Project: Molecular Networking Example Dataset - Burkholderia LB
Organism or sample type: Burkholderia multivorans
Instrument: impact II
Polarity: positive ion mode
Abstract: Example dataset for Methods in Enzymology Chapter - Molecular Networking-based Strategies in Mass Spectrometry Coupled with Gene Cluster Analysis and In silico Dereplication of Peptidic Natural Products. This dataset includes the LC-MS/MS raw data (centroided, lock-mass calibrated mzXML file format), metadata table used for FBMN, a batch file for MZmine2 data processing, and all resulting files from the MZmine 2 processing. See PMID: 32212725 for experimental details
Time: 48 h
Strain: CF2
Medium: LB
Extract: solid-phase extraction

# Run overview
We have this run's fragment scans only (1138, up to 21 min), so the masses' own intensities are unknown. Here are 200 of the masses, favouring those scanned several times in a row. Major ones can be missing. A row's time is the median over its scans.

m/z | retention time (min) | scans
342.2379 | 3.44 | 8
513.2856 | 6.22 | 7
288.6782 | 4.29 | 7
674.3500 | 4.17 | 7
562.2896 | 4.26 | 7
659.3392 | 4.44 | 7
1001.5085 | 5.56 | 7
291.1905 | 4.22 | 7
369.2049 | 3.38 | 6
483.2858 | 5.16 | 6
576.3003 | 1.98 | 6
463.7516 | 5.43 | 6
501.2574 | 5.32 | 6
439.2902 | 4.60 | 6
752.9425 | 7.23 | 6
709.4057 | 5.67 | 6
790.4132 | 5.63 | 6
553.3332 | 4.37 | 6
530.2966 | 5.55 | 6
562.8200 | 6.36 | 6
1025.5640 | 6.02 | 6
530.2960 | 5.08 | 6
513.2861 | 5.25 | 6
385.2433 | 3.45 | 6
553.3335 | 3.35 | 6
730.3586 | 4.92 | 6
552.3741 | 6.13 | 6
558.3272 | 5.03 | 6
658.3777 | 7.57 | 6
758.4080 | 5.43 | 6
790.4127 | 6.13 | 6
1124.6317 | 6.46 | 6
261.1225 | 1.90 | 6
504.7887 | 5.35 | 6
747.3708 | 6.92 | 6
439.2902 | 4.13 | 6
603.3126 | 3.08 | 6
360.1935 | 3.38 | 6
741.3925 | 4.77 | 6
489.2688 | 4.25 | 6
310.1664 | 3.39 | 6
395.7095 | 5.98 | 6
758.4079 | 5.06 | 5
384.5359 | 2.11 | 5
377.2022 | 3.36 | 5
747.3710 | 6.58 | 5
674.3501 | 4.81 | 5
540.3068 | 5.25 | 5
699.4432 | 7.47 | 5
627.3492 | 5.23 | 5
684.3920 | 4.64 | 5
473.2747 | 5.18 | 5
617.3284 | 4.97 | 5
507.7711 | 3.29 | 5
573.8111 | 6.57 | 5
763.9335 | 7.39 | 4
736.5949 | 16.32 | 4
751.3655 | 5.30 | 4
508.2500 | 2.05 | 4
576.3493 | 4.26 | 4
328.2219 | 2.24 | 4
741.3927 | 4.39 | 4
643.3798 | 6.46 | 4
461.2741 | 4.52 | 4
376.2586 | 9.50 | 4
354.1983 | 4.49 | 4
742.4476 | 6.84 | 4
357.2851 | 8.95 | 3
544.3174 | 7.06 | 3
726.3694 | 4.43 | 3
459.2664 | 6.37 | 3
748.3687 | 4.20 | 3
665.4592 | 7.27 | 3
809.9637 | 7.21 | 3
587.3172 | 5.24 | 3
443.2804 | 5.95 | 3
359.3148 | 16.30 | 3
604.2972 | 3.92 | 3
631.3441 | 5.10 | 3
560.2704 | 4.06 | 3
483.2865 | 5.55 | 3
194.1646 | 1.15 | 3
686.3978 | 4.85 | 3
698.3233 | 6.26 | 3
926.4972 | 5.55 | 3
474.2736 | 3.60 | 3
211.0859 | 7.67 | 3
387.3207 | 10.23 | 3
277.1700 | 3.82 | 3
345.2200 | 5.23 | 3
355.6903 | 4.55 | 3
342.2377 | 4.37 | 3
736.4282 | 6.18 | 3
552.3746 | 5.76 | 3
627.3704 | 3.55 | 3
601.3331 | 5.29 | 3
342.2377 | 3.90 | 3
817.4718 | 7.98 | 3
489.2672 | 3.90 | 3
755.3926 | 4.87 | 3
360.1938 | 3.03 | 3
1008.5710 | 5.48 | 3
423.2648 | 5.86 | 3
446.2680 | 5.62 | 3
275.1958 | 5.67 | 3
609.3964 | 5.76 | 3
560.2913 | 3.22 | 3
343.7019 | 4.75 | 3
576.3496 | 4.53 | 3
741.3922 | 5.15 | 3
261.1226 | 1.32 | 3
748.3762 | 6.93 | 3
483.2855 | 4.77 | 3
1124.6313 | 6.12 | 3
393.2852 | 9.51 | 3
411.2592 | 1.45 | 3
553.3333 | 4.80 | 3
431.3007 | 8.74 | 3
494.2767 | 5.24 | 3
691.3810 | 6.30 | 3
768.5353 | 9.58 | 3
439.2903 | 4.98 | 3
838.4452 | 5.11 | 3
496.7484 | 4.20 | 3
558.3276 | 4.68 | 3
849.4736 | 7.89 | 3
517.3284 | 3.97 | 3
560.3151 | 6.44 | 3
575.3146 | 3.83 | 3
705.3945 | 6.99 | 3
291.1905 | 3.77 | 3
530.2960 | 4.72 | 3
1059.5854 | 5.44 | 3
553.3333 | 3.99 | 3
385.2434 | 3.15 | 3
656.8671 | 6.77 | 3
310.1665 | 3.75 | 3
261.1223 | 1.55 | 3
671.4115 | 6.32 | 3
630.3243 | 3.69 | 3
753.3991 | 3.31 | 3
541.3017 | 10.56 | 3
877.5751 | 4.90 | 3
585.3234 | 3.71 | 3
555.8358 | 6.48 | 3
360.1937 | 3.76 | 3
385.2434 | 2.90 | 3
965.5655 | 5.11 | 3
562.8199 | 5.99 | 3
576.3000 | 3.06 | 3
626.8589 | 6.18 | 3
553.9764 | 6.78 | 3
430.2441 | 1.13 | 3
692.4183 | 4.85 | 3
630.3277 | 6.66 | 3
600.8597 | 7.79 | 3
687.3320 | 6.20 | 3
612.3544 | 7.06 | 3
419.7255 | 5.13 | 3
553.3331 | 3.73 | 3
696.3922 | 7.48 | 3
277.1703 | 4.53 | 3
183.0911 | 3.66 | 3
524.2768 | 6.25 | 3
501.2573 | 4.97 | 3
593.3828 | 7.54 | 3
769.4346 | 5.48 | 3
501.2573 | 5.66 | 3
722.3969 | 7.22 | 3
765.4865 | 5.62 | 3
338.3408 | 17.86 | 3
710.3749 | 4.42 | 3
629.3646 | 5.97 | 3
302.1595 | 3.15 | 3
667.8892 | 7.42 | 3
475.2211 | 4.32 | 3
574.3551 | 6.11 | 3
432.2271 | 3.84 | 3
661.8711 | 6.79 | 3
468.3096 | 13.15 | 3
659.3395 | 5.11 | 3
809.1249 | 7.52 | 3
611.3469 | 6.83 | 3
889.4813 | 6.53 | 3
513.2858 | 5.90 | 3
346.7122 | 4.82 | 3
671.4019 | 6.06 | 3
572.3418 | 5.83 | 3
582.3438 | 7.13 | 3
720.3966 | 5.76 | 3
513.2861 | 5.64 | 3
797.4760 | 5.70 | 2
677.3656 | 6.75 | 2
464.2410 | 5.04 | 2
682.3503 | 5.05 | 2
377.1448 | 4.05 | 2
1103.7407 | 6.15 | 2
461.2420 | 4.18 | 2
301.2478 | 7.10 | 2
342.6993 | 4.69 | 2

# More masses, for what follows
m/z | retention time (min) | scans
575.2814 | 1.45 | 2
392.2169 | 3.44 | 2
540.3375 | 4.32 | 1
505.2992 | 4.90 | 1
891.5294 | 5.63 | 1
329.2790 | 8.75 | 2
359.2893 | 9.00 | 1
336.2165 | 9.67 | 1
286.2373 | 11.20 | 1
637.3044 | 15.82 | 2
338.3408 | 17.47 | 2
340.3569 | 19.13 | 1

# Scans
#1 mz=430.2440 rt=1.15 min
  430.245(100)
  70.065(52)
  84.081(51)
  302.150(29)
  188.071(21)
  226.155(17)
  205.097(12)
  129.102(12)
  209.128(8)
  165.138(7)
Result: [M+H]+ of C22H31N5O4; probably NCCCCC(N)C(=O)N1CCCC1C(=O)NC(Cc1c[nH]c2ccccc12)C(=O)O or a near isomer. Estimated probability 0.75.
Annotated peaks: 430.245 = C22H32N5O4+ precursor; 226.155 = C11H20N3O2+; 209.128 = C11H17N2O2+; 205.097 = C11H13N2O2+; 188.071 = C11H10NO2+; 165.138 = C10H17N2+; 129.102 = C6H13N2O+; 84.081 = C5H10N+; 70.065 = C4H8N+

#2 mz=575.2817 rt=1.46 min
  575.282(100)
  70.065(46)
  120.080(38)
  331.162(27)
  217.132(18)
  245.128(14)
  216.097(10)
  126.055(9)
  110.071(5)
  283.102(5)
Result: [M+H]+ of C27H38N6O8; probably NC(=O)CCC(NC(=O)C1CCCN1C(=O)C1CCCN1C(=O)C(N)Cc1ccccc1)C(=O)NC(CO)C(=O)O or a near isomer. Estimated probability 0.72.
Annotated peaks: 575.282 = C27H39N6O8+ precursor; 283.102 = C11H15N4O5+; 245.128 = C14H17N2O2+; 217.132 = C13H17N2O+; 216.097 = C8H14N3O4+; 126.055 = C6H8NO2+; 120.080 = C8H10N+; 110.071 = C5H8N3+; 70.065 = C4H8N+

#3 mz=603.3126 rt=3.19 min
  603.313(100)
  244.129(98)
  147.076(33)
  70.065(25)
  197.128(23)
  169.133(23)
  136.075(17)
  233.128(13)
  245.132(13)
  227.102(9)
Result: [M+H]+ of C29H42N6O8; probably CC(C)C(N)C(=O)N1CCCC1C(=O)NC(Cc1ccc(O)cc1)C(=O)N1CCCC1C(=O)NC(CCC(N)=O)C(=O)O or a near isomer. Estimated probability 0.79.
Annotated peaks: 603.313 = C29H43N6O8+ precursor; 244.129 = C10H18N3O4+; 233.128 = C13H17N2O2+; 197.128 = C10H17N2O2+; 169.133 = C9H17N2O+; 147.076 = C5H11N2O3+; 136.075 = C8H10NO+; 70.065 = C4H8N+

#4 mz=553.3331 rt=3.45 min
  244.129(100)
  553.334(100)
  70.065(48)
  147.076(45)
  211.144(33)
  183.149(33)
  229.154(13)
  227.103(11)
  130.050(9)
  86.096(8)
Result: Tentatively CC(C)CC(N)C(=O)N1CCCC1C(=O)NC(C(=O)N1CCCC1C(=O)NC(CCC(N)=O)C(=O)O)C(C)C or a related isomer (C26H44N6O7, [M+H]+). Estimated probability 0.55.
Annotated peaks: 553.334 = C26H45N6O7+ precursor; 244.129 = C10H18N3O4+; 229.154 = C11H21N2O3+; 211.144 = C11H19N2O2+; 147.076 = C5H11N2O3+; 130.050 = C5H8NO3+; 86.096 = C5H12N+; 70.065 = C4H8N+

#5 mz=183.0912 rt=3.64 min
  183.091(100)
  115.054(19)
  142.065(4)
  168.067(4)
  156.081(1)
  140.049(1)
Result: [M+H]+ of C12H10N2: Harman, Cc1nccc2c1[nH]c1ccccc12. Estimated probability 0.92. Class: Harmala alkaloids.
Annotated peaks: 183.091 = C12H11N2+ precursor; 156.081 = C11H10N+ (loss of HCN); 142.065 = C10H8N+ (loss of C2H3N); 140.049 = C10H6N+ (loss of C2H5N); 115.054 = C9H7+ (loss of C3H4N2)
Chance of each structure for C12H10N2 [M+H]+: Harman, Cc1nccc2c1[nH]c1ccccc12: 92%; not listed: 8%

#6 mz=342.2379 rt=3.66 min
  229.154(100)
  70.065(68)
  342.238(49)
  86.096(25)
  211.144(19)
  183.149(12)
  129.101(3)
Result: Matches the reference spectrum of diprotin A. Formula C17H31N3O4, ion [M+H]+, structure CCC(C)C(N)C(=O)N1CCCC1C(=O)NC(C(=O)O)C(C)CC. A positional isomer or stereoisomer could give the same spectrum.
Annotated peaks: 342.238 = C17H32N3O4+ precursor; 229.154 = C11H21N2O3+; 211.144 = C11H19N2O2+; 86.096 = C5H12N+; 70.065 = C4H8N+

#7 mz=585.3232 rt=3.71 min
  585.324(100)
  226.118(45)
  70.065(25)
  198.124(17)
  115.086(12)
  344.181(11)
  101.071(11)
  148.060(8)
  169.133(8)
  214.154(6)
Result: Tentatively CC(C)CC(NC(=O)C(CCC(N)=O)NC(=O)C1CCCN1C(=O)C(N)C(C)C)C(=O)NC(CCC(=O)O)C(=O)O or a related isomer (C26H44N6O9, [M+H]+). Estimated probability 0.52.
Annotated peaks: 585.324 = C26H45N6O9+ precursor; 344.181 = C15H26N3O6+; 226.118 = C10H16N3O3+; 214.154 = C10H20N3O2+; 198.124 = C9H16N3O2+; 169.133 = C9H17N2O+; 115.086 = C5H11N2O+; 101.071 = C4H9N2O+; 70.065 = C4H8N+
Chance of each structure for C26H44N6O9 [M+H]+: CC(C)CC(NC(=O)C(CCC(N)=O)NC(=O)C1CCCN1C(=O)C(N)C(C)C)C(=O)NC(CCC(=O)O)C(=O)O: 13%; not listed: 87%

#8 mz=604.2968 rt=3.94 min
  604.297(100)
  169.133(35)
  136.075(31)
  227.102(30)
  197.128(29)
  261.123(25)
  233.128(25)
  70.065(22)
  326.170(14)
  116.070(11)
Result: [M+H]+ of C29H41N5O9; probably beta-casochemotide-1, CC(C)C(NC(=O)C1CCCN1C(=O)C(N)Cc1ccc(O)cc1)C(=O)NC(CCC(=O)O)C(=O)N1CCCC1C(=O)O or a near isomer. Estimated probability 0.77. Class: Polypeptides.
Annotated peaks: 604.297 = C29H42N5O9+ precursor; 326.170 = C15H24N3O5+; 261.123 = C14H17N2O3+; 233.128 = C13H17N2O2+; 227.102 = C10H15N2O4+; 197.128 = C10H17N2O2+; 169.133 = C9H17N2O+; 136.075 = C8H10NO+; 116.070 = C5H10NO2+; 70.065 = C4H8N+

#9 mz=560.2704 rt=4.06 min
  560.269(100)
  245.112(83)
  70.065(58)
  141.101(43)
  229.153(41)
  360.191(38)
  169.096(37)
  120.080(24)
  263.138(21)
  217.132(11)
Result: [M+H]+ of C27H37N5O8; probably CC(N)C(=O)N1CCCC1C(=O)NC(Cc1ccccc1)C(=O)N1CCCC1C(=O)NC(CCC(=O)O)C(=O)O or a near isomer. Estimated probability 0.74.
Annotated peaks: 560.269 = C27H38N5O8+ precursor; 263.138 = C14H19N2O3+; 245.112 = C10H17N2O5+; 229.153 = C11H21N2O3+; 217.132 = C13H17N2O+; 169.096 = C8H13N2O2+; 141.101 = C7H13N2O+; 120.080 = C8H10N+; 70.065 = C4H8N+

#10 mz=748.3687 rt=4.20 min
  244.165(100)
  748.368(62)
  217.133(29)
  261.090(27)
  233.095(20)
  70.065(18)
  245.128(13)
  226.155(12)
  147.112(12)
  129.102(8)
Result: [M+H]+ of C35H53N7O9S; probably CSCCC(NC(=O)C(N)CCC(=O)O)C(=O)N1CCCC1C(=O)NC(Cc1ccccc1)C(=O)N1CCCC1C(=O)NC(CCCCN)C(=O)O or a near isomer. Estimated probability 0.76. Class: Polypeptides.
Annotated peaks: 748.368 = C35H54N7O9S+ precursor; 245.128 = C14H17N2O2+; 244.165 = C11H22N3O3+; 226.155 = C11H20N3O2+; 217.133 = C13H17N2O+; 147.112 = C6H15N2O2+; 129.102 = C6H13N2O+; 70.065 = C4H8N+

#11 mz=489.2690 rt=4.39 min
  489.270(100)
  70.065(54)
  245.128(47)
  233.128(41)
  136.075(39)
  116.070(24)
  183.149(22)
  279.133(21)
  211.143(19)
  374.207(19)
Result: Tentatively CC(C)CC(N)C(=O)N1CCCC1C(=O)NC(Cc1ccc(O)cc1)C(=O)N1CCCC1C(=O)O or a related isomer (C25H36N4O6, [M+H]+). Estimated probability 0.52.
Annotated peaks: 489.270 = C25H37N4O6+ precursor; 374.207 = C20H28N3O4+; 279.133 = C14H19N2O4+; 245.128 = C14H17N2O2+; 233.128 = C13H17N2O2+; 211.143 = C11H19N2O2+; 136.075 = C8H10NO+; 116.070 = C5H10NO2+; 70.065 = C4H8N+
Chance of each structure for C25H36N4O6 [M+H]+: CC(C)CC(N)C(=O)N1CCCC1C(=O)NC(Cc1ccc(O)cc1)C(=O)N1CCCC1C(=O)O: 11%; not listed: 89%

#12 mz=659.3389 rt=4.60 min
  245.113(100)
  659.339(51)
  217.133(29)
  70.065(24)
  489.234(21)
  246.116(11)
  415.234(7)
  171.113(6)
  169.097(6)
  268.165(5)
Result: [M+H]+ of C32H46N6O9; probably CC(NC(=O)C(N)C(C)C)C(=O)N1CCCC1C(=O)NC(Cc1ccccc1)C(=O)N1CCCC1C(=O)NC(CCC(=O)O)C(=O)O or a near isomer. Estimated probability 0.78. Class: Carboxylic acids and derivatives.
Annotated peaks: 659.339 = C32H47N6O9+ precursor; 268.165 = C13H22N3O3+; 217.133 = C13H17N2O+; 171.113 = C8H15N2O2+; 169.097 = C8H13N2O2+; 70.065 = C4H8N+

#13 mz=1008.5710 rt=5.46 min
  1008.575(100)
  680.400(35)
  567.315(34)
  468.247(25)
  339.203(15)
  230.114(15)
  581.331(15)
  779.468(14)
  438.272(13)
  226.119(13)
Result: Tentatively CCC(C)C(NC(=O)C(CCC(=O)O)NC(=O)C(CC(C)C)NC(=O)C(CCC(N)=O)NC(=O)C1CCCN1C(=O)C(N)C(C)C)C(=O)NC(C(=O)N1CCCC1C(=O)NC(CC(N)=O)C(=O)O)C(C)C or a related isomer (C46H77N11O14, [M+H]+). Estimated probability 0.51.
Annotated peaks: 1008.575 = C46H78N11O14+ precursor; 226.119 = C10H16N3O3+
Chance of each structure for C46H77N11O14 [M+H]+: CCC(C)C(NC(=O)C(CCC(=O)O)NC(=O)C(CC(C)C)NC(=O)C(CCC(N)=O)NC(=O)C1CCCN1C(=O)C(N)C(C)C)C(=O)NC(C(=O)N1CCCC1C(=O)NC(CC(N)=O)C(=O)O)C(C)C: 26%; not listed: 74%

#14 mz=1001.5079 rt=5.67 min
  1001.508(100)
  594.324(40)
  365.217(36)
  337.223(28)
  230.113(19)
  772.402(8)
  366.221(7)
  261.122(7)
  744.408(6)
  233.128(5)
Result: Tentatively CCC(C)C(NC(=O)C1CCCN1C(=O)CNC(=O)C1CCCN1C(=O)C(Cc1ccccc1)NC(=O)C1CCCN1C(=O)C(N)Cc1ccc(O)cc1)C(=O)N1CCCC1C(=O)NC(CC(N)=O)C(=O)O or a related isomer (C50H68N10O12, [M+H]+). Estimated probability 0.51.
Annotated peaks: 1001.508 = C50H69N10O12+ precursor; 233.128 = C13H17N2O2+
Chance of each structure for C50H68N10O12 [M+H]+: CCC(C)C(NC(=O)C1CCCN1C(=O)CNC(=O)C1CCCN1C(=O)C(Cc1ccccc1)NC(=O)C1CCCN1C(=O)C(N)Cc1ccc(O)cc1)C(=O)N1CCCC1C(=O)NC(CC(N)=O)C(=O)O: 38%; not listed: 62%

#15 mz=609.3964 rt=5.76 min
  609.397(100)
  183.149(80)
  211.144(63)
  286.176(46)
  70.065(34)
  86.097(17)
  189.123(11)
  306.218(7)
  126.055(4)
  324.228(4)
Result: Tentatively CCC(C)C(N)C(=O)NC(CC(C)C)C(=O)N1CCCC1C(=O)NC(C(=O)N1CCCC1C(=O)NC(C)C(=O)O)C(C)C or a related isomer (C30H52N6O7, [M+H]+). Estimated probability 0.50.
Annotated peaks: 609.397 = C30H53N6O7+ precursor; 286.176 = C13H24N3O4+; 211.144 = C11H19N2O2+; 189.123 = C8H17N2O3+; 126.055 = C6H8NO2+; 86.097 = C5H12N+; 70.065 = C4H8N+

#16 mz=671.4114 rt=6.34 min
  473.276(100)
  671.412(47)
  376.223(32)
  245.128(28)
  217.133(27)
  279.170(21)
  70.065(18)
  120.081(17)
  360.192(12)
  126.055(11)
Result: Tentatively CC(C)CC(NC(=O)C(Cc1ccccc1)NC(=O)C1CCCN1C(=O)C1CCCN1C(=O)C(NC(=O)C(N)C(C)C)C(C)C)C(=O)O or a related isomer (C35H54N6O7, [M+H]+). Estimated probability 0.56.
Annotated peaks: 671.412 = C35H55N6O7+ precursor; 473.276 = C25H37N4O5+; 279.170 = C15H23N2O3+; 245.128 = C14H17N2O2+; 217.133 = C13H17N2O+; 126.055 = C6H8NO2+; 120.081 = C8H10N+; 70.065 = C4H8N+

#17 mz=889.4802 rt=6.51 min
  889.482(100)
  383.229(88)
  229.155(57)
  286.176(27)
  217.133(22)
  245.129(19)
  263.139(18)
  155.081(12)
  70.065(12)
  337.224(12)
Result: Tentatively CCC(C)C(NC(=O)C1CCCN1C(=O)CNC(=O)C1CCCN1C(=O)C(Cc1ccccc1)NC(=O)C1CCCN1C(=O)C(Cc1ccc(O)cc1)NC(=O)C(N)C(C)C)C(=O)O or a related isomer (C46H64N8O10, [M+H]+). Estimated probability 0.51.
Annotated peaks: 889.482 = C46H65N8O10+ precursor; 263.139 = C14H19N2O3+; 229.155 = C11H21N2O3+; 217.133 = C13H17N2O+; 155.081 = C7H11N2O2+; 70.065 = C4H8N+
Chance of each structure for C46H64N8O10 [M+H]+: CCC(C)C(NC(=O)C1CCCN1C(=O)CNC(=O)C1CCCN1C(=O)C(Cc1ccccc1)NC(=O)C1CCCN1C(=O)C(Cc1ccc(O)cc1)NC(=O)C(N)C(C)C)C(=O)O: 37%; CCC(C)C(NC(=O)C1CCCN1C(=O)CNC(=O)C1CCCN1C(=O)C(Cc1ccccc1)NC(=O)C1CCCN1C(=O)C(NC(=O)C(N)Cc1ccc(O)cc1)C(C)C)C(=O)O (in silico): 3%; not listed: 60%

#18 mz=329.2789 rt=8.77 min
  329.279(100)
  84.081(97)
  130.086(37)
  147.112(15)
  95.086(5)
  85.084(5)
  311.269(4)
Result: [M+H]+, C18H36N2O3, CCCCCCCCCCCC(=O)NCCCCC(N)C(=O)O, Lauroyl Lysine [level 2] The spectrum does not separate it from Lys-C12:0.
Annotated peaks: 329.279 = C18H37N2O3+ precursor; 147.112 = C6H15N2O2+; 130.086 = C6H12NO2+; 95.086 = C7H11+; 84.081 = C5H10N+

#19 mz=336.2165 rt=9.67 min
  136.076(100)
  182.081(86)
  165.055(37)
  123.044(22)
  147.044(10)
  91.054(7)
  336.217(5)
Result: C19H29NO4, seen as [M+H]+. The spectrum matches C10:0 N-Acyl Tyrosine, CCCCCCCCCC(=O)NC(Cc1ccc(O)cc1)C(=O)O (MSI level 2).
Annotated peaks: 336.217 = C19H30NO4+ precursor; 182.081 = C9H12NO3+ (piece *NC(Cc1ccc(O)cc1)C(=O)O); 165.055 = C9H9O3+ (piece *C(Cc1ccc(O)cc1)C(=O)O); 147.044 = C9H7O2+; 136.076 = C8H10NO+ tyrosine immonium; 123.044 = C7H7O2+; 91.054 = C7H7+ benzyl/tropylium

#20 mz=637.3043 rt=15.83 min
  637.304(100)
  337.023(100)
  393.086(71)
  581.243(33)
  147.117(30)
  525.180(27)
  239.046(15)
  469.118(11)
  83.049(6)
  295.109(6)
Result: [M+H]+ of C33H50O8P2; best candidate, uncertain: CC(C)(C)c1ccc(OP2(=O)OCC3(CO2)COP(=O)(Oc2ccc(C(C)(C)C)cc2C(C)(C)C)OC3)c(C(C)(C)C)c1. Estimated probability 0.64.
Annotated peaks: 637.304 = C33H51O8P2+ precursor; 581.243 = C29H43O8P2+ (loss of C4H8); 525.180 = C25H35O8P2+; 469.118 = C21H27O8P2+; 393.086 = C15H23O8P2+; 147.117 = C11H15+; 83.049 = C5H7O+
Chance of each structure for C33H50O8P2 [M+H]+: CC(C)(C)c1ccc(OP2(=O)OCC3(CO2)COP(=O)(Oc2ccc(C(C)(C)C)cc2C(C)(C)C)OC3)c(C(C)(C)C)c1: 64%; not listed: 36%

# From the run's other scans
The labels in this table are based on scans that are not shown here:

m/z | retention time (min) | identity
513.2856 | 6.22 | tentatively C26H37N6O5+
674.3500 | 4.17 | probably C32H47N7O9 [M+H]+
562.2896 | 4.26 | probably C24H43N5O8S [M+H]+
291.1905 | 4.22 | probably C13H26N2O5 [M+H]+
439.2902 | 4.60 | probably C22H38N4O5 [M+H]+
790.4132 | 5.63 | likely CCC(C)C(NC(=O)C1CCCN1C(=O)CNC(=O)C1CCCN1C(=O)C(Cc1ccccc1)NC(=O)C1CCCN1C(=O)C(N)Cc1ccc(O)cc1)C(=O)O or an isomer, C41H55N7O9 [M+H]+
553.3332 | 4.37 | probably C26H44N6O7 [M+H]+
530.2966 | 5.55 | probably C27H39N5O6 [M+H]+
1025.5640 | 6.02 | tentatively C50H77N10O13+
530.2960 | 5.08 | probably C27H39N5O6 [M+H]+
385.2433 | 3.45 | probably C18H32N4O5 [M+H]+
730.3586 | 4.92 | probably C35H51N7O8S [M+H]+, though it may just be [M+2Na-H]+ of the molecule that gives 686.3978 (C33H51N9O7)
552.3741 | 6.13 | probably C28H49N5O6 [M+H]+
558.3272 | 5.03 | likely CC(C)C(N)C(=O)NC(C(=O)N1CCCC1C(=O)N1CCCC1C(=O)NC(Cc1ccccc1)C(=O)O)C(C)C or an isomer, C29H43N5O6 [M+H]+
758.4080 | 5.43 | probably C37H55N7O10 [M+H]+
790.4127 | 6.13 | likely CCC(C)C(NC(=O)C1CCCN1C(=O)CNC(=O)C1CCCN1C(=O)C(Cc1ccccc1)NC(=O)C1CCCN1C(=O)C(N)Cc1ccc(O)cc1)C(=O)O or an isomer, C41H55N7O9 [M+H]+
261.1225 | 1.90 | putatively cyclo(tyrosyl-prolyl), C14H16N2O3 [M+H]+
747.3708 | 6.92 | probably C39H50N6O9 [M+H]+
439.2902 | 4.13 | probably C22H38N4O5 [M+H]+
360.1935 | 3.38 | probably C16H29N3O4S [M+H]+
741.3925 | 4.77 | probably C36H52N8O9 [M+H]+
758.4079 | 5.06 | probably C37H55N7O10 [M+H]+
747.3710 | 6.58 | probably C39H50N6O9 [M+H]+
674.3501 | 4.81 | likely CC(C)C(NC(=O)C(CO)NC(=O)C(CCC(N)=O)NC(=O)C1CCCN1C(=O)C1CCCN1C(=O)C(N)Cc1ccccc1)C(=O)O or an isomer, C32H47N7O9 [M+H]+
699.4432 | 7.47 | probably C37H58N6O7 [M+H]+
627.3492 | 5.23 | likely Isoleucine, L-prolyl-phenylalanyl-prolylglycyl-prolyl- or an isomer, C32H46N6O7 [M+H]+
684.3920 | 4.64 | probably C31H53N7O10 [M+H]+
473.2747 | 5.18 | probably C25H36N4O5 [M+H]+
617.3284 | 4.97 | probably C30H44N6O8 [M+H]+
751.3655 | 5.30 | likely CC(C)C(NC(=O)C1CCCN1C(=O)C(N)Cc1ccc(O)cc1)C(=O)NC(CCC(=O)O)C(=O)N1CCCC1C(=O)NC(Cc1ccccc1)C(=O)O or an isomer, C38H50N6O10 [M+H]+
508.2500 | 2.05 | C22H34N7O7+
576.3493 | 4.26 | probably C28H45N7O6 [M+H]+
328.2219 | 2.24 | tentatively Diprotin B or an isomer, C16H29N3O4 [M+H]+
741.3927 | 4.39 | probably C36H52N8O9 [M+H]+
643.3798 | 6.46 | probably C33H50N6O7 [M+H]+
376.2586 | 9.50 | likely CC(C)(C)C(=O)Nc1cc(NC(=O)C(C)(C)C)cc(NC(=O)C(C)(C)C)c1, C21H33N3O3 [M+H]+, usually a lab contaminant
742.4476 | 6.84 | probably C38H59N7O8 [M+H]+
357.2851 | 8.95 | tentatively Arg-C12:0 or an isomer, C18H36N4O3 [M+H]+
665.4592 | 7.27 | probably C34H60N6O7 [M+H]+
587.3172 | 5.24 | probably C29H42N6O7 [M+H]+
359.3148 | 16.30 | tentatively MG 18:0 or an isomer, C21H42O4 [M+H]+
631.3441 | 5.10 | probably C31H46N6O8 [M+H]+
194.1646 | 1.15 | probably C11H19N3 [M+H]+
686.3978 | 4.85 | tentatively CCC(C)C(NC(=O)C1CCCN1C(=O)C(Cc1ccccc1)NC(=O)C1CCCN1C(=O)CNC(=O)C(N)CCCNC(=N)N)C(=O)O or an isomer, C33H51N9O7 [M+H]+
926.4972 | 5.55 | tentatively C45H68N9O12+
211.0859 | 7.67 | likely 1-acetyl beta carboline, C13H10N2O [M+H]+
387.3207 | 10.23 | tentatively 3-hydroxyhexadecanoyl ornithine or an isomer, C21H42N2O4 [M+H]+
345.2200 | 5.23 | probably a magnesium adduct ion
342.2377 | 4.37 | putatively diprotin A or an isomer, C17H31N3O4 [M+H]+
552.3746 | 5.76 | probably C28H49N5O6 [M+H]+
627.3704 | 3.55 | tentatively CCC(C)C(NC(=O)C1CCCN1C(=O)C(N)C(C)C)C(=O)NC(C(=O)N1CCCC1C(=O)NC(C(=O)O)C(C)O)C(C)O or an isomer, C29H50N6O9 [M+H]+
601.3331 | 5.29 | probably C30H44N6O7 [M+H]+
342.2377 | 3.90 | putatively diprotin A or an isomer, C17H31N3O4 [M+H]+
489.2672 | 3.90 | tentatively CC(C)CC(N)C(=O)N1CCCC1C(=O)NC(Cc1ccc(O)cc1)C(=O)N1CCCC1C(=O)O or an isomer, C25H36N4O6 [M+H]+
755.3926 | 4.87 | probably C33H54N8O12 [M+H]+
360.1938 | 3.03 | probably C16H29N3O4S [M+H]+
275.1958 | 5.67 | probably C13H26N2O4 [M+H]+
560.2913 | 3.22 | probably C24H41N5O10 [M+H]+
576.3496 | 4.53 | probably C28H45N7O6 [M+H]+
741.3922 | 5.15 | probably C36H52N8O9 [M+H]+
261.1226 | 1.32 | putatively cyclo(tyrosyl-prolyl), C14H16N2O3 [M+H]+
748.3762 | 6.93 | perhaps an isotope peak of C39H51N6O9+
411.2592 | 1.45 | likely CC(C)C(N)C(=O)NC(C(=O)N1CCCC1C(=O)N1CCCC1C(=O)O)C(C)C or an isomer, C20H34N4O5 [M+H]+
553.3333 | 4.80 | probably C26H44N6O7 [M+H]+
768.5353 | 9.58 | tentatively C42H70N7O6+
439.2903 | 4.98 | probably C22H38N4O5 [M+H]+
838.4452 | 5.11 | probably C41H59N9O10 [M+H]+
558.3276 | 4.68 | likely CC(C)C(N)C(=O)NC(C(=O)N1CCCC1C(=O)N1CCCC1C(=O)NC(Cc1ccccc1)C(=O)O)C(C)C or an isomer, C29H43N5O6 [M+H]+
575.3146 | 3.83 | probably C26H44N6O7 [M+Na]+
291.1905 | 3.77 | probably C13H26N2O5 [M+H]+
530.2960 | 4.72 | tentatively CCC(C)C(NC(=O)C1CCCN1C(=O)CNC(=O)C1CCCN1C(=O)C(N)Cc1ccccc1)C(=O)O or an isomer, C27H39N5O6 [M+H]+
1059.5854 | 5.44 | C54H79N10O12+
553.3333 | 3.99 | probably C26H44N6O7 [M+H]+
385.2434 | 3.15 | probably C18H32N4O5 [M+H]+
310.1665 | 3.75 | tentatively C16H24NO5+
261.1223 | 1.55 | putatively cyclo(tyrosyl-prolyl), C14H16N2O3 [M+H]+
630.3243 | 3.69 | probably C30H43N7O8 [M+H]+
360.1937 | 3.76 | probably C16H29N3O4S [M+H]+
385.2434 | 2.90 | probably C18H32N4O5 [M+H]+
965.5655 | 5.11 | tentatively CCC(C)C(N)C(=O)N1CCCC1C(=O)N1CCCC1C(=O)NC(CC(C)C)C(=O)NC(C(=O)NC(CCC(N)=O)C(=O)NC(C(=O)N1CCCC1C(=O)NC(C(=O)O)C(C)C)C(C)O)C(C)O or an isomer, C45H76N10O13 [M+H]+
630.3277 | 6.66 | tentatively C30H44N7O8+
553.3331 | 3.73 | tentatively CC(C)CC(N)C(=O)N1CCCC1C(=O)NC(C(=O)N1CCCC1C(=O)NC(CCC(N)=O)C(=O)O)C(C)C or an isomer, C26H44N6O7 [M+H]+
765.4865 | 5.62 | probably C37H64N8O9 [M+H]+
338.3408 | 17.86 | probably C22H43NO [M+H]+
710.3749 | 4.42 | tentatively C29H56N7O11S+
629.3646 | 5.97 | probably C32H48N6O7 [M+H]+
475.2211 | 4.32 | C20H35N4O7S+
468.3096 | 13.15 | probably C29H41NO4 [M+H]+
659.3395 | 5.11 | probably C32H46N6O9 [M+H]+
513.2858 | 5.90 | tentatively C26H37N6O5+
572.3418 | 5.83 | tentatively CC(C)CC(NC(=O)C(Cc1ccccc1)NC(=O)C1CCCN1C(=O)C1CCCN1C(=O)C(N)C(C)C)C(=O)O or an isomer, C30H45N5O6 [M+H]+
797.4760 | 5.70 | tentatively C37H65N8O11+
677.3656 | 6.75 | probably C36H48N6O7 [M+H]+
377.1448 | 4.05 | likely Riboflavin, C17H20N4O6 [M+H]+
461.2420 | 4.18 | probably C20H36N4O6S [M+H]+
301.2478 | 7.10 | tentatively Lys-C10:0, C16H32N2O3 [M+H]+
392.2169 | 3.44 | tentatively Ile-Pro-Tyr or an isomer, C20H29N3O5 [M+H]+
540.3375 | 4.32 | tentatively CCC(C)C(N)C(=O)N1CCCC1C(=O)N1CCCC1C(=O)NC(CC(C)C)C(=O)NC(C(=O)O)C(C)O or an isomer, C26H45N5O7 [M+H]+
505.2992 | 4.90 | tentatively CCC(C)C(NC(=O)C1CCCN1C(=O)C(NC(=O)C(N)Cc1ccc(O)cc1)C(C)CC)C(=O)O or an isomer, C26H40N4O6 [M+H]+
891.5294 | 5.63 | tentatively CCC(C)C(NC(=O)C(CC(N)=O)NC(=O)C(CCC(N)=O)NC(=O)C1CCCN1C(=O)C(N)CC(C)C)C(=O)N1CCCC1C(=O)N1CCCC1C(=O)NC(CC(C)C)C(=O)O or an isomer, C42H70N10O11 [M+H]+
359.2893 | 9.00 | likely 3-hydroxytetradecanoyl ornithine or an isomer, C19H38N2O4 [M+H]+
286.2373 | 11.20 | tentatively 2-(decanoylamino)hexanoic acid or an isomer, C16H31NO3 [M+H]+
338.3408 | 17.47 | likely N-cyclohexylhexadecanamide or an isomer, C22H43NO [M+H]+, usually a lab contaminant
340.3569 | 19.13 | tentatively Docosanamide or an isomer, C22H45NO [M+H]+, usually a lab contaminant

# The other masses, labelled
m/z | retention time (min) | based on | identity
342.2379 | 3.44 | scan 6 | putatively diprotin A or an isomer, C17H31N3O4 [M+H]+
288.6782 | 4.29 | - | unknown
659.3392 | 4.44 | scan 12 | likely CC(NC(=O)C(N)C(C)C)C(=O)N1CCCC1C(=O)NC(Cc1ccccc1)C(=O)N1CCCC1C(=O)NC(CCC(=O)O)C(=O)O or an isomer, C32H46N6O9 [M+H]+
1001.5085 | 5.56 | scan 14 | tentatively CCC(C)C(NC(=O)C1CCCN1C(=O)CNC(=O)C1CCCN1C(=O)C(Cc1ccccc1)NC(=O)C1CCCN1C(=O)C(N)Cc1ccc(O)cc1)C(=O)N1CCCC1C(=O)NC(CC(N)=O)C(=O)O or an isomer, C50H68N10O12 [M+H]+
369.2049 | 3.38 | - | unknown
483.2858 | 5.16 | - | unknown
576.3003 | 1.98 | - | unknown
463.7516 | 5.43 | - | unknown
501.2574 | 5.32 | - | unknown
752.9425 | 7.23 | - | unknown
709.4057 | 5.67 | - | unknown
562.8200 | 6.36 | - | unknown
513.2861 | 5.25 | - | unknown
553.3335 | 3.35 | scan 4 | tentatively CC(C)CC(N)C(=O)N1CCCC1C(=O)NC(C(=O)N1CCCC1C(=O)NC(CCC(N)=O)C(=O)O)C(C)C or an isomer, C26H44N6O7 [M+H]+
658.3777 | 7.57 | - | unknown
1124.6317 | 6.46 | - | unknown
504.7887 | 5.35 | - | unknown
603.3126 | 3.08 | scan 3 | likely CC(C)C(N)C(=O)N1CCCC1C(=O)NC(Cc1ccc(O)cc1)C(=O)N1CCCC1C(=O)NC(CCC(N)=O)C(=O)O or an isomer, C29H42N6O8 [M+H]+
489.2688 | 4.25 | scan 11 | tentatively CC(C)CC(N)C(=O)N1CCCC1C(=O)NC(Cc1ccc(O)cc1)C(=O)N1CCCC1C(=O)O or an isomer, C25H36N4O6 [M+H]+
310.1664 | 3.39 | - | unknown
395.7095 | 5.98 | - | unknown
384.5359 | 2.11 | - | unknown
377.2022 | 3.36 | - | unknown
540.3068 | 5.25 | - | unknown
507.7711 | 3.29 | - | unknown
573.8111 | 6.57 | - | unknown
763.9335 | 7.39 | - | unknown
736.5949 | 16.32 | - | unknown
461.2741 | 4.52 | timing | probably [M+Na]+ of the molecule that gives 439.2902 (C22H38N4O5)
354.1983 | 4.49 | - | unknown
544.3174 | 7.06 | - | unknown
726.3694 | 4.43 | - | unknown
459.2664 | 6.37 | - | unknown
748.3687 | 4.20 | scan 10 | likely CSCCC(NC(=O)C(N)CCC(=O)O)C(=O)N1CCCC1C(=O)NC(Cc1ccccc1)C(=O)N1CCCC1C(=O)NC(CCCCN)C(=O)O or an isomer, C35H53N7O9S [M+H]+
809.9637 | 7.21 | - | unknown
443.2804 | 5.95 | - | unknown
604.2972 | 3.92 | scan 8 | likely beta-casochemotide-1 or an isomer, C29H41N5O9 [M+H]+
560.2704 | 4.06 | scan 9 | likely CC(N)C(=O)N1CCCC1C(=O)NC(Cc1ccccc1)C(=O)N1CCCC1C(=O)NC(CCC(=O)O)C(=O)O or an isomer, C27H37N5O8 [M+H]+
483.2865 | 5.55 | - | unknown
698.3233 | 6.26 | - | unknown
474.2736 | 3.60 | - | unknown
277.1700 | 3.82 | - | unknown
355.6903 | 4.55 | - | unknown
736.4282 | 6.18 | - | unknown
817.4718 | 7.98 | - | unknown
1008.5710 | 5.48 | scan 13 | tentatively CCC(C)C(NC(=O)C(CCC(=O)O)NC(=O)C(CC(C)C)NC(=O)C(CCC(N)=O)NC(=O)C1CCCN1C(=O)C(N)C(C)C)C(=O)NC(C(=O)N1CCCC1C(=O)NC(CC(N)=O)C(=O)O)C(C)C or an isomer, C46H77N11O14 [M+H]+
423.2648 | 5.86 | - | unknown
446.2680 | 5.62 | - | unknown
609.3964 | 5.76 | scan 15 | tentatively CCC(C)C(N)C(=O)NC(CC(C)C)C(=O)N1CCCC1C(=O)NC(C(=O)N1CCCC1C(=O)NC(C)C(=O)O)C(C)C or an isomer, C30H52N6O7 [M+H]+
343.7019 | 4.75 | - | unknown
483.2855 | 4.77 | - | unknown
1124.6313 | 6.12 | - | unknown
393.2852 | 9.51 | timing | probably [M+NH4]+ of the molecule that gives 376.2586 (C21H33N3O3), usually a lab contaminant
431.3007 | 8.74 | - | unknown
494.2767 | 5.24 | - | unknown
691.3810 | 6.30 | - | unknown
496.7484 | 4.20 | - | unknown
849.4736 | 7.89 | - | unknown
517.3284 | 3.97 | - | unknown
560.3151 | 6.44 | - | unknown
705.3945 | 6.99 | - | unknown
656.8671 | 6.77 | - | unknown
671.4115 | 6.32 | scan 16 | tentatively CC(C)CC(NC(=O)C(Cc1ccccc1)NC(=O)C1CCCN1C(=O)C1CCCN1C(=O)C(NC(=O)C(N)C(C)C)C(C)C)C(=O)O or an isomer, C35H54N6O7 [M+H]+
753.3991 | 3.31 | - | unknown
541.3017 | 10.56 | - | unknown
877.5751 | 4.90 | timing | probably [2M+H]+ of the molecule that gives 439.2903 (C22H38N4O5)
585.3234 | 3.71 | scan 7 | tentatively CC(C)CC(NC(=O)C(CCC(N)=O)NC(=O)C1CCCN1C(=O)C(N)C(C)C)C(=O)NC(CCC(=O)O)C(=O)O or an isomer, C26H44N6O9 [M+H]+
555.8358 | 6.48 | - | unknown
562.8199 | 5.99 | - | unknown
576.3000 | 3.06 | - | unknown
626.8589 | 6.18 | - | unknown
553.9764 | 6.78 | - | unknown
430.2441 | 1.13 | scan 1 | likely NCCCCC(N)C(=O)N1CCCC1C(=O)NC(Cc1c[nH]c2ccccc12)C(=O)O or an isomer, C22H31N5O4 [M+H]+
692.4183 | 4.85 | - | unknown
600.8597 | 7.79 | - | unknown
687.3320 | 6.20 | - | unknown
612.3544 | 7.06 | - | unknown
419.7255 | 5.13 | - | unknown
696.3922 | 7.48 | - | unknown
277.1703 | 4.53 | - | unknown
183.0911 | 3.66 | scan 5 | Harman, C12H10N2 [M+H]+
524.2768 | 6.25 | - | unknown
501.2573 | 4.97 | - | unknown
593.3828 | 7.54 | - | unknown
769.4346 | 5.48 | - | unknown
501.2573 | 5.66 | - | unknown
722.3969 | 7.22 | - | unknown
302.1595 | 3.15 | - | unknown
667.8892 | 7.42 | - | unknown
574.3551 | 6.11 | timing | probably [M+Na]+ of the molecule that gives 552.3741 (C28H49N5O6)
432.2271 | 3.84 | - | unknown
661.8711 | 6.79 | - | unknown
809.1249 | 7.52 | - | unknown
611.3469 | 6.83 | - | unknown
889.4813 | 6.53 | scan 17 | tentatively CCC(C)C(NC(=O)C1CCCN1C(=O)CNC(=O)C1CCCN1C(=O)C(Cc1ccccc1)NC(=O)C1CCCN1C(=O)C(Cc1ccc(O)cc1)NC(=O)C(N)C(C)C)C(=O)O or an isomer, C46H64N8O10 [M+H]+
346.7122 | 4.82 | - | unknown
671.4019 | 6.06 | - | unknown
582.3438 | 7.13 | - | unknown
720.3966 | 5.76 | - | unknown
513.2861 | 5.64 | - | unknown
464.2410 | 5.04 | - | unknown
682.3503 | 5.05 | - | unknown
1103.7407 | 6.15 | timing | probably [2M+H]+ of the molecule that gives 552.3741 (C28H49N5O6)
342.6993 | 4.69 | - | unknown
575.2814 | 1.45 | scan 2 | likely NC(=O)CCC(NC(=O)C1CCCN1C(=O)C1CCCN1C(=O)C(N)Cc1ccccc1)C(=O)NC(CO)C(=O)O or an isomer, C27H38N6O8 [M+H]+
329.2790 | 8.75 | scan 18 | putatively Lauroyl Lysine or an isomer, C18H36N2O3 [M+H]+
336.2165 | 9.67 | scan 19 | putatively C10:0 N-Acyl Tyrosine, C19H29NO4 [M+H]+
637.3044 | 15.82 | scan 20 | tentatively CC(C)(C)c1ccc(OP2(=O)OCC3(CO2)COP(=O)(Oc2ccc(C(C)(C)C)cc2C(C)(C)C)OC3)c(C(C)(C)C)c1, C33H50O8P2 [M+H]+, usually a lab contaminant

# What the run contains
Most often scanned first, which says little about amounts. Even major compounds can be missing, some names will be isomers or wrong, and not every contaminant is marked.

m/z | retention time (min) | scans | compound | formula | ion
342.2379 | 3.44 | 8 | putatively diprotin A or an isomer | C17H31N3O4 | [M+H]+
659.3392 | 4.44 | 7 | likely CC(NC(=O)C(N)C(C)C)C(=O)N1CCCC1C(=O)NC(Cc1ccccc1)C(=O)N1CCCC1C(=O)NC(CCC(=O)O)C(=O)O or an isomer | C32H46N6O9 | [M+H]+
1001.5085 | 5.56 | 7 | tentatively CCC(C)C(NC(=O)C1CCCN1C(=O)CNC(=O)C1CCCN1C(=O)C(Cc1ccccc1)NC(=O)C1CCCN1C(=O)C(N)Cc1ccc(O)cc1)C(=O)N1CCCC1C(=O)NC(CC(N)=O)C(=O)O or an isomer | C50H68N10O12 | [M+H]+
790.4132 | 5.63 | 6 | likely CCC(C)C(NC(=O)C1CCCN1C(=O)CNC(=O)C1CCCN1C(=O)C(Cc1ccccc1)NC(=O)C1CCCN1C(=O)C(N)Cc1ccc(O)cc1)C(=O)O or an isomer | C41H55N7O9 | [M+H]+
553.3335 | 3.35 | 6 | tentatively CC(C)CC(N)C(=O)N1CCCC1C(=O)NC(C(=O)N1CCCC1C(=O)NC(CCC(N)=O)C(=O)O)C(C)C or an isomer | C26H44N6O7 | [M+H]+
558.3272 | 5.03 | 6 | likely CC(C)C(N)C(=O)NC(C(=O)N1CCCC1C(=O)N1CCCC1C(=O)NC(Cc1ccccc1)C(=O)O)C(C)C or an isomer | C29H43N5O6 | [M+H]+
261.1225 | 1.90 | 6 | putatively cyclo(tyrosyl-prolyl) | C14H16N2O3 | [M+H]+
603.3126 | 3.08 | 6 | likely CC(C)C(N)C(=O)N1CCCC1C(=O)NC(Cc1ccc(O)cc1)C(=O)N1CCCC1C(=O)NC(CCC(N)=O)C(=O)O or an isomer | C29H42N6O8 | [M+H]+
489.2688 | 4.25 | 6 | tentatively CC(C)CC(N)C(=O)N1CCCC1C(=O)NC(Cc1ccc(O)cc1)C(=O)N1CCCC1C(=O)O or an isomer | C25H36N4O6 | [M+H]+
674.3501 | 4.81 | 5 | likely CC(C)C(NC(=O)C(CO)NC(=O)C(CCC(N)=O)NC(=O)C1CCCN1C(=O)C1CCCN1C(=O)C(N)Cc1ccccc1)C(=O)O or an isomer | C32H47N7O9 | [M+H]+
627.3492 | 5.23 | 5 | likely Isoleucine, L-prolyl-phenylalanyl-prolylglycyl-prolyl- or an isomer | C32H46N6O7 | [M+H]+
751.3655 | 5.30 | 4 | likely CC(C)C(NC(=O)C1CCCN1C(=O)C(N)Cc1ccc(O)cc1)C(=O)NC(CCC(=O)O)C(=O)N1CCCC1C(=O)NC(Cc1ccccc1)C(=O)O or an isomer | C38H50N6O10 | [M+H]+
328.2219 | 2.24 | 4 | tentatively Diprotin B or an isomer | C16H29N3O4 | [M+H]+
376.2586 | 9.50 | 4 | likely CC(C)(C)C(=O)Nc1cc(NC(=O)C(C)(C)C)cc(NC(=O)C(C)(C)C)c1, usually a lab contaminant | C21H33N3O3 | [M+H]+
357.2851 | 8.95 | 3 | tentatively Arg-C12:0 or an isomer | C18H36N4O3 | [M+H]+
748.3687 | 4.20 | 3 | likely CSCCC(NC(=O)C(N)CCC(=O)O)C(=O)N1CCCC1C(=O)NC(Cc1ccccc1)C(=O)N1CCCC1C(=O)NC(CCCCN)C(=O)O or an isomer | C35H53N7O9S | [M+H]+
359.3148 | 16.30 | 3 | tentatively MG 18:0 or an isomer | C21H42O4 | [M+H]+
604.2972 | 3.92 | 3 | likely beta-casochemotide-1 or an isomer | C29H41N5O9 | [M+H]+
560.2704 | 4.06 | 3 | likely CC(N)C(=O)N1CCCC1C(=O)NC(Cc1ccccc1)C(=O)N1CCCC1C(=O)NC(CCC(=O)O)C(=O)O or an isomer | C27H37N5O8 | [M+H]+
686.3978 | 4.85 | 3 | tentatively CCC(C)C(NC(=O)C1CCCN1C(=O)C(Cc1ccccc1)NC(=O)C1CCCN1C(=O)CNC(=O)C(N)CCCNC(=N)N)C(=O)O or an isomer | C33H51N9O7 | [M+H]+
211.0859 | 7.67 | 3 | likely 1-acetyl beta carboline | C13H10N2O | [M+H]+
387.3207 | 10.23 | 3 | tentatively 3-hydroxyhexadecanoyl ornithine or an isomer | C21H42N2O4 | [M+H]+
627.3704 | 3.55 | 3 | tentatively CCC(C)C(NC(=O)C1CCCN1C(=O)C(N)C(C)C)C(=O)NC(C(=O)N1CCCC1C(=O)NC(C(=O)O)C(C)O)C(C)O or an isomer | C29H50N6O9 | [M+H]+
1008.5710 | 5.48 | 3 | tentatively CCC(C)C(NC(=O)C(CCC(=O)O)NC(=O)C(CC(C)C)NC(=O)C(CCC(N)=O)NC(=O)C1CCCN1C(=O)C(N)C(C)C)C(=O)NC(C(=O)N1CCCC1C(=O)NC(CC(N)=O)C(=O)O)C(C)C or an isomer | C46H77N11O14 | [M+H]+
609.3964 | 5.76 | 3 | tentatively CCC(C)C(N)C(=O)NC(CC(C)C)C(=O)N1CCCC1C(=O)NC(C(=O)N1CCCC1C(=O)NC(C)C(=O)O)C(C)C or an isomer | C30H52N6O7 | [M+H]+
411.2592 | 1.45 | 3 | likely CC(C)C(N)C(=O)NC(C(=O)N1CCCC1C(=O)N1CCCC1C(=O)O)C(C)C or an isomer | C20H34N4O5 | [M+H]+
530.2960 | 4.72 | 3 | tentatively CCC(C)C(NC(=O)C1CCCN1C(=O)CNC(=O)C1CCCN1C(=O)C(N)Cc1ccccc1)C(=O)O or an isomer | C27H39N5O6 | [M+H]+
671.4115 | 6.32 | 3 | tentatively CC(C)CC(NC(=O)C(Cc1ccccc1)NC(=O)C1CCCN1C(=O)C1CCCN1C(=O)C(NC(=O)C(N)C(C)C)C(C)C)C(=O)O or an isomer | C35H54N6O7 | [M+H]+
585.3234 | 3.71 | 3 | tentatively CC(C)CC(NC(=O)C(CCC(N)=O)NC(=O)C1CCCN1C(=O)C(N)C(C)C)C(=O)NC(CCC(=O)O)C(=O)O or an isomer | C26H44N6O9 | [M+H]+
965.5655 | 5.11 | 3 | tentatively CCC(C)C(N)C(=O)N1CCCC1C(=O)N1CCCC1C(=O)NC(CC(C)C)C(=O)NC(C(=O)NC(CCC(N)=O)C(=O)NC(C(=O)N1CCCC1C(=O)NC(C(=O)O)C(C)C)C(C)O)C(C)O or an isomer | C45H76N10O13 | [M+H]+
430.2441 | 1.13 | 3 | likely NCCCCC(N)C(=O)N1CCCC1C(=O)NC(Cc1c[nH]c2ccccc12)C(=O)O or an isomer | C22H31N5O4 | [M+H]+
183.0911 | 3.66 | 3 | Harman | C12H10N2 | [M+H]+
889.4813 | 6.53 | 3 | tentatively CCC(C)C(NC(=O)C1CCCN1C(=O)CNC(=O)C1CCCN1C(=O)C(Cc1ccccc1)NC(=O)C1CCCN1C(=O)C(Cc1ccc(O)cc1)NC(=O)C(N)C(C)C)C(=O)O or an isomer | C46H64N8O10 | [M+H]+
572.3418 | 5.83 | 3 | tentatively CC(C)CC(NC(=O)C(Cc1ccccc1)NC(=O)C1CCCN1C(=O)C1CCCN1C(=O)C(N)C(C)C)C(=O)O or an isomer | C30H45N5O6 | [M+H]+
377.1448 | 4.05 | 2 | likely Riboflavin | C17H20N4O6 | [M+H]+
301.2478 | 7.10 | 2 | tentatively Lys-C10:0 | C16H32N2O3 | [M+H]+
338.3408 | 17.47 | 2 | likely N-cyclohexylhexadecanamide or an isomer, usually a lab contaminant | C22H43NO | [M+H]+
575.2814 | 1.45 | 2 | likely NC(=O)CCC(NC(=O)C1CCCN1C(=O)C1CCCN1C(=O)C(N)Cc1ccccc1)C(=O)NC(CO)C(=O)O or an isomer | C27H38N6O8 | [M+H]+
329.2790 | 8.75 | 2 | putatively Lauroyl Lysine or an isomer | C18H36N2O3 | [M+H]+
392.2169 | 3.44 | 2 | tentatively Ile-Pro-Tyr or an isomer | C20H29N3O5 | [M+H]+
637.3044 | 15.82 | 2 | tentatively CC(C)(C)c1ccc(OP2(=O)OCC3(CO2)COP(=O)(Oc2ccc(C(C)(C)C)cc2C(C)(C)C)OC3)c(C(C)(C)C)c1, usually a lab contaminant | C33H50O8P2 | [M+H]+
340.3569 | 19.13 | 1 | tentatively Docosanamide or an isomer, usually a lab contaminant | C22H45NO | [M+H]+
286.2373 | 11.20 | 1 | tentatively 2-(decanoylamino)hexanoic acid or an isomer | C16H31NO3 | [M+H]+
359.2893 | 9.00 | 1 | likely 3-hydroxytetradecanoyl ornithine or an isomer | C19H38N2O4 | [M+H]+
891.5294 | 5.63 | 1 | tentatively CCC(C)C(NC(=O)C(CC(N)=O)NC(=O)C(CCC(N)=O)NC(=O)C1CCCN1C(=O)C(N)CC(C)C)C(=O)N1CCCC1C(=O)N1CCCC1C(=O)NC(CC(C)C)C(=O)O or an isomer | C42H70N10O11 | [M+H]+
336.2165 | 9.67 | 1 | putatively C10:0 N-Acyl Tyrosine | C19H29NO4 | [M+H]+
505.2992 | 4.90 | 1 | tentatively CCC(C)C(NC(=O)C1CCCN1C(=O)C(NC(=O)C(N)Cc1ccc(O)cc1)C(C)CC)C(=O)O or an isomer | C26H40N4O6 | [M+H]+
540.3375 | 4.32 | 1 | tentatively CCC(C)C(N)C(=O)N1CCCC1C(=O)N1CCCC1C(=O)NC(CC(C)C)C(=O)NC(C(=O)O)C(C)O or an isomer | C26H45N5O7 | [M+H]+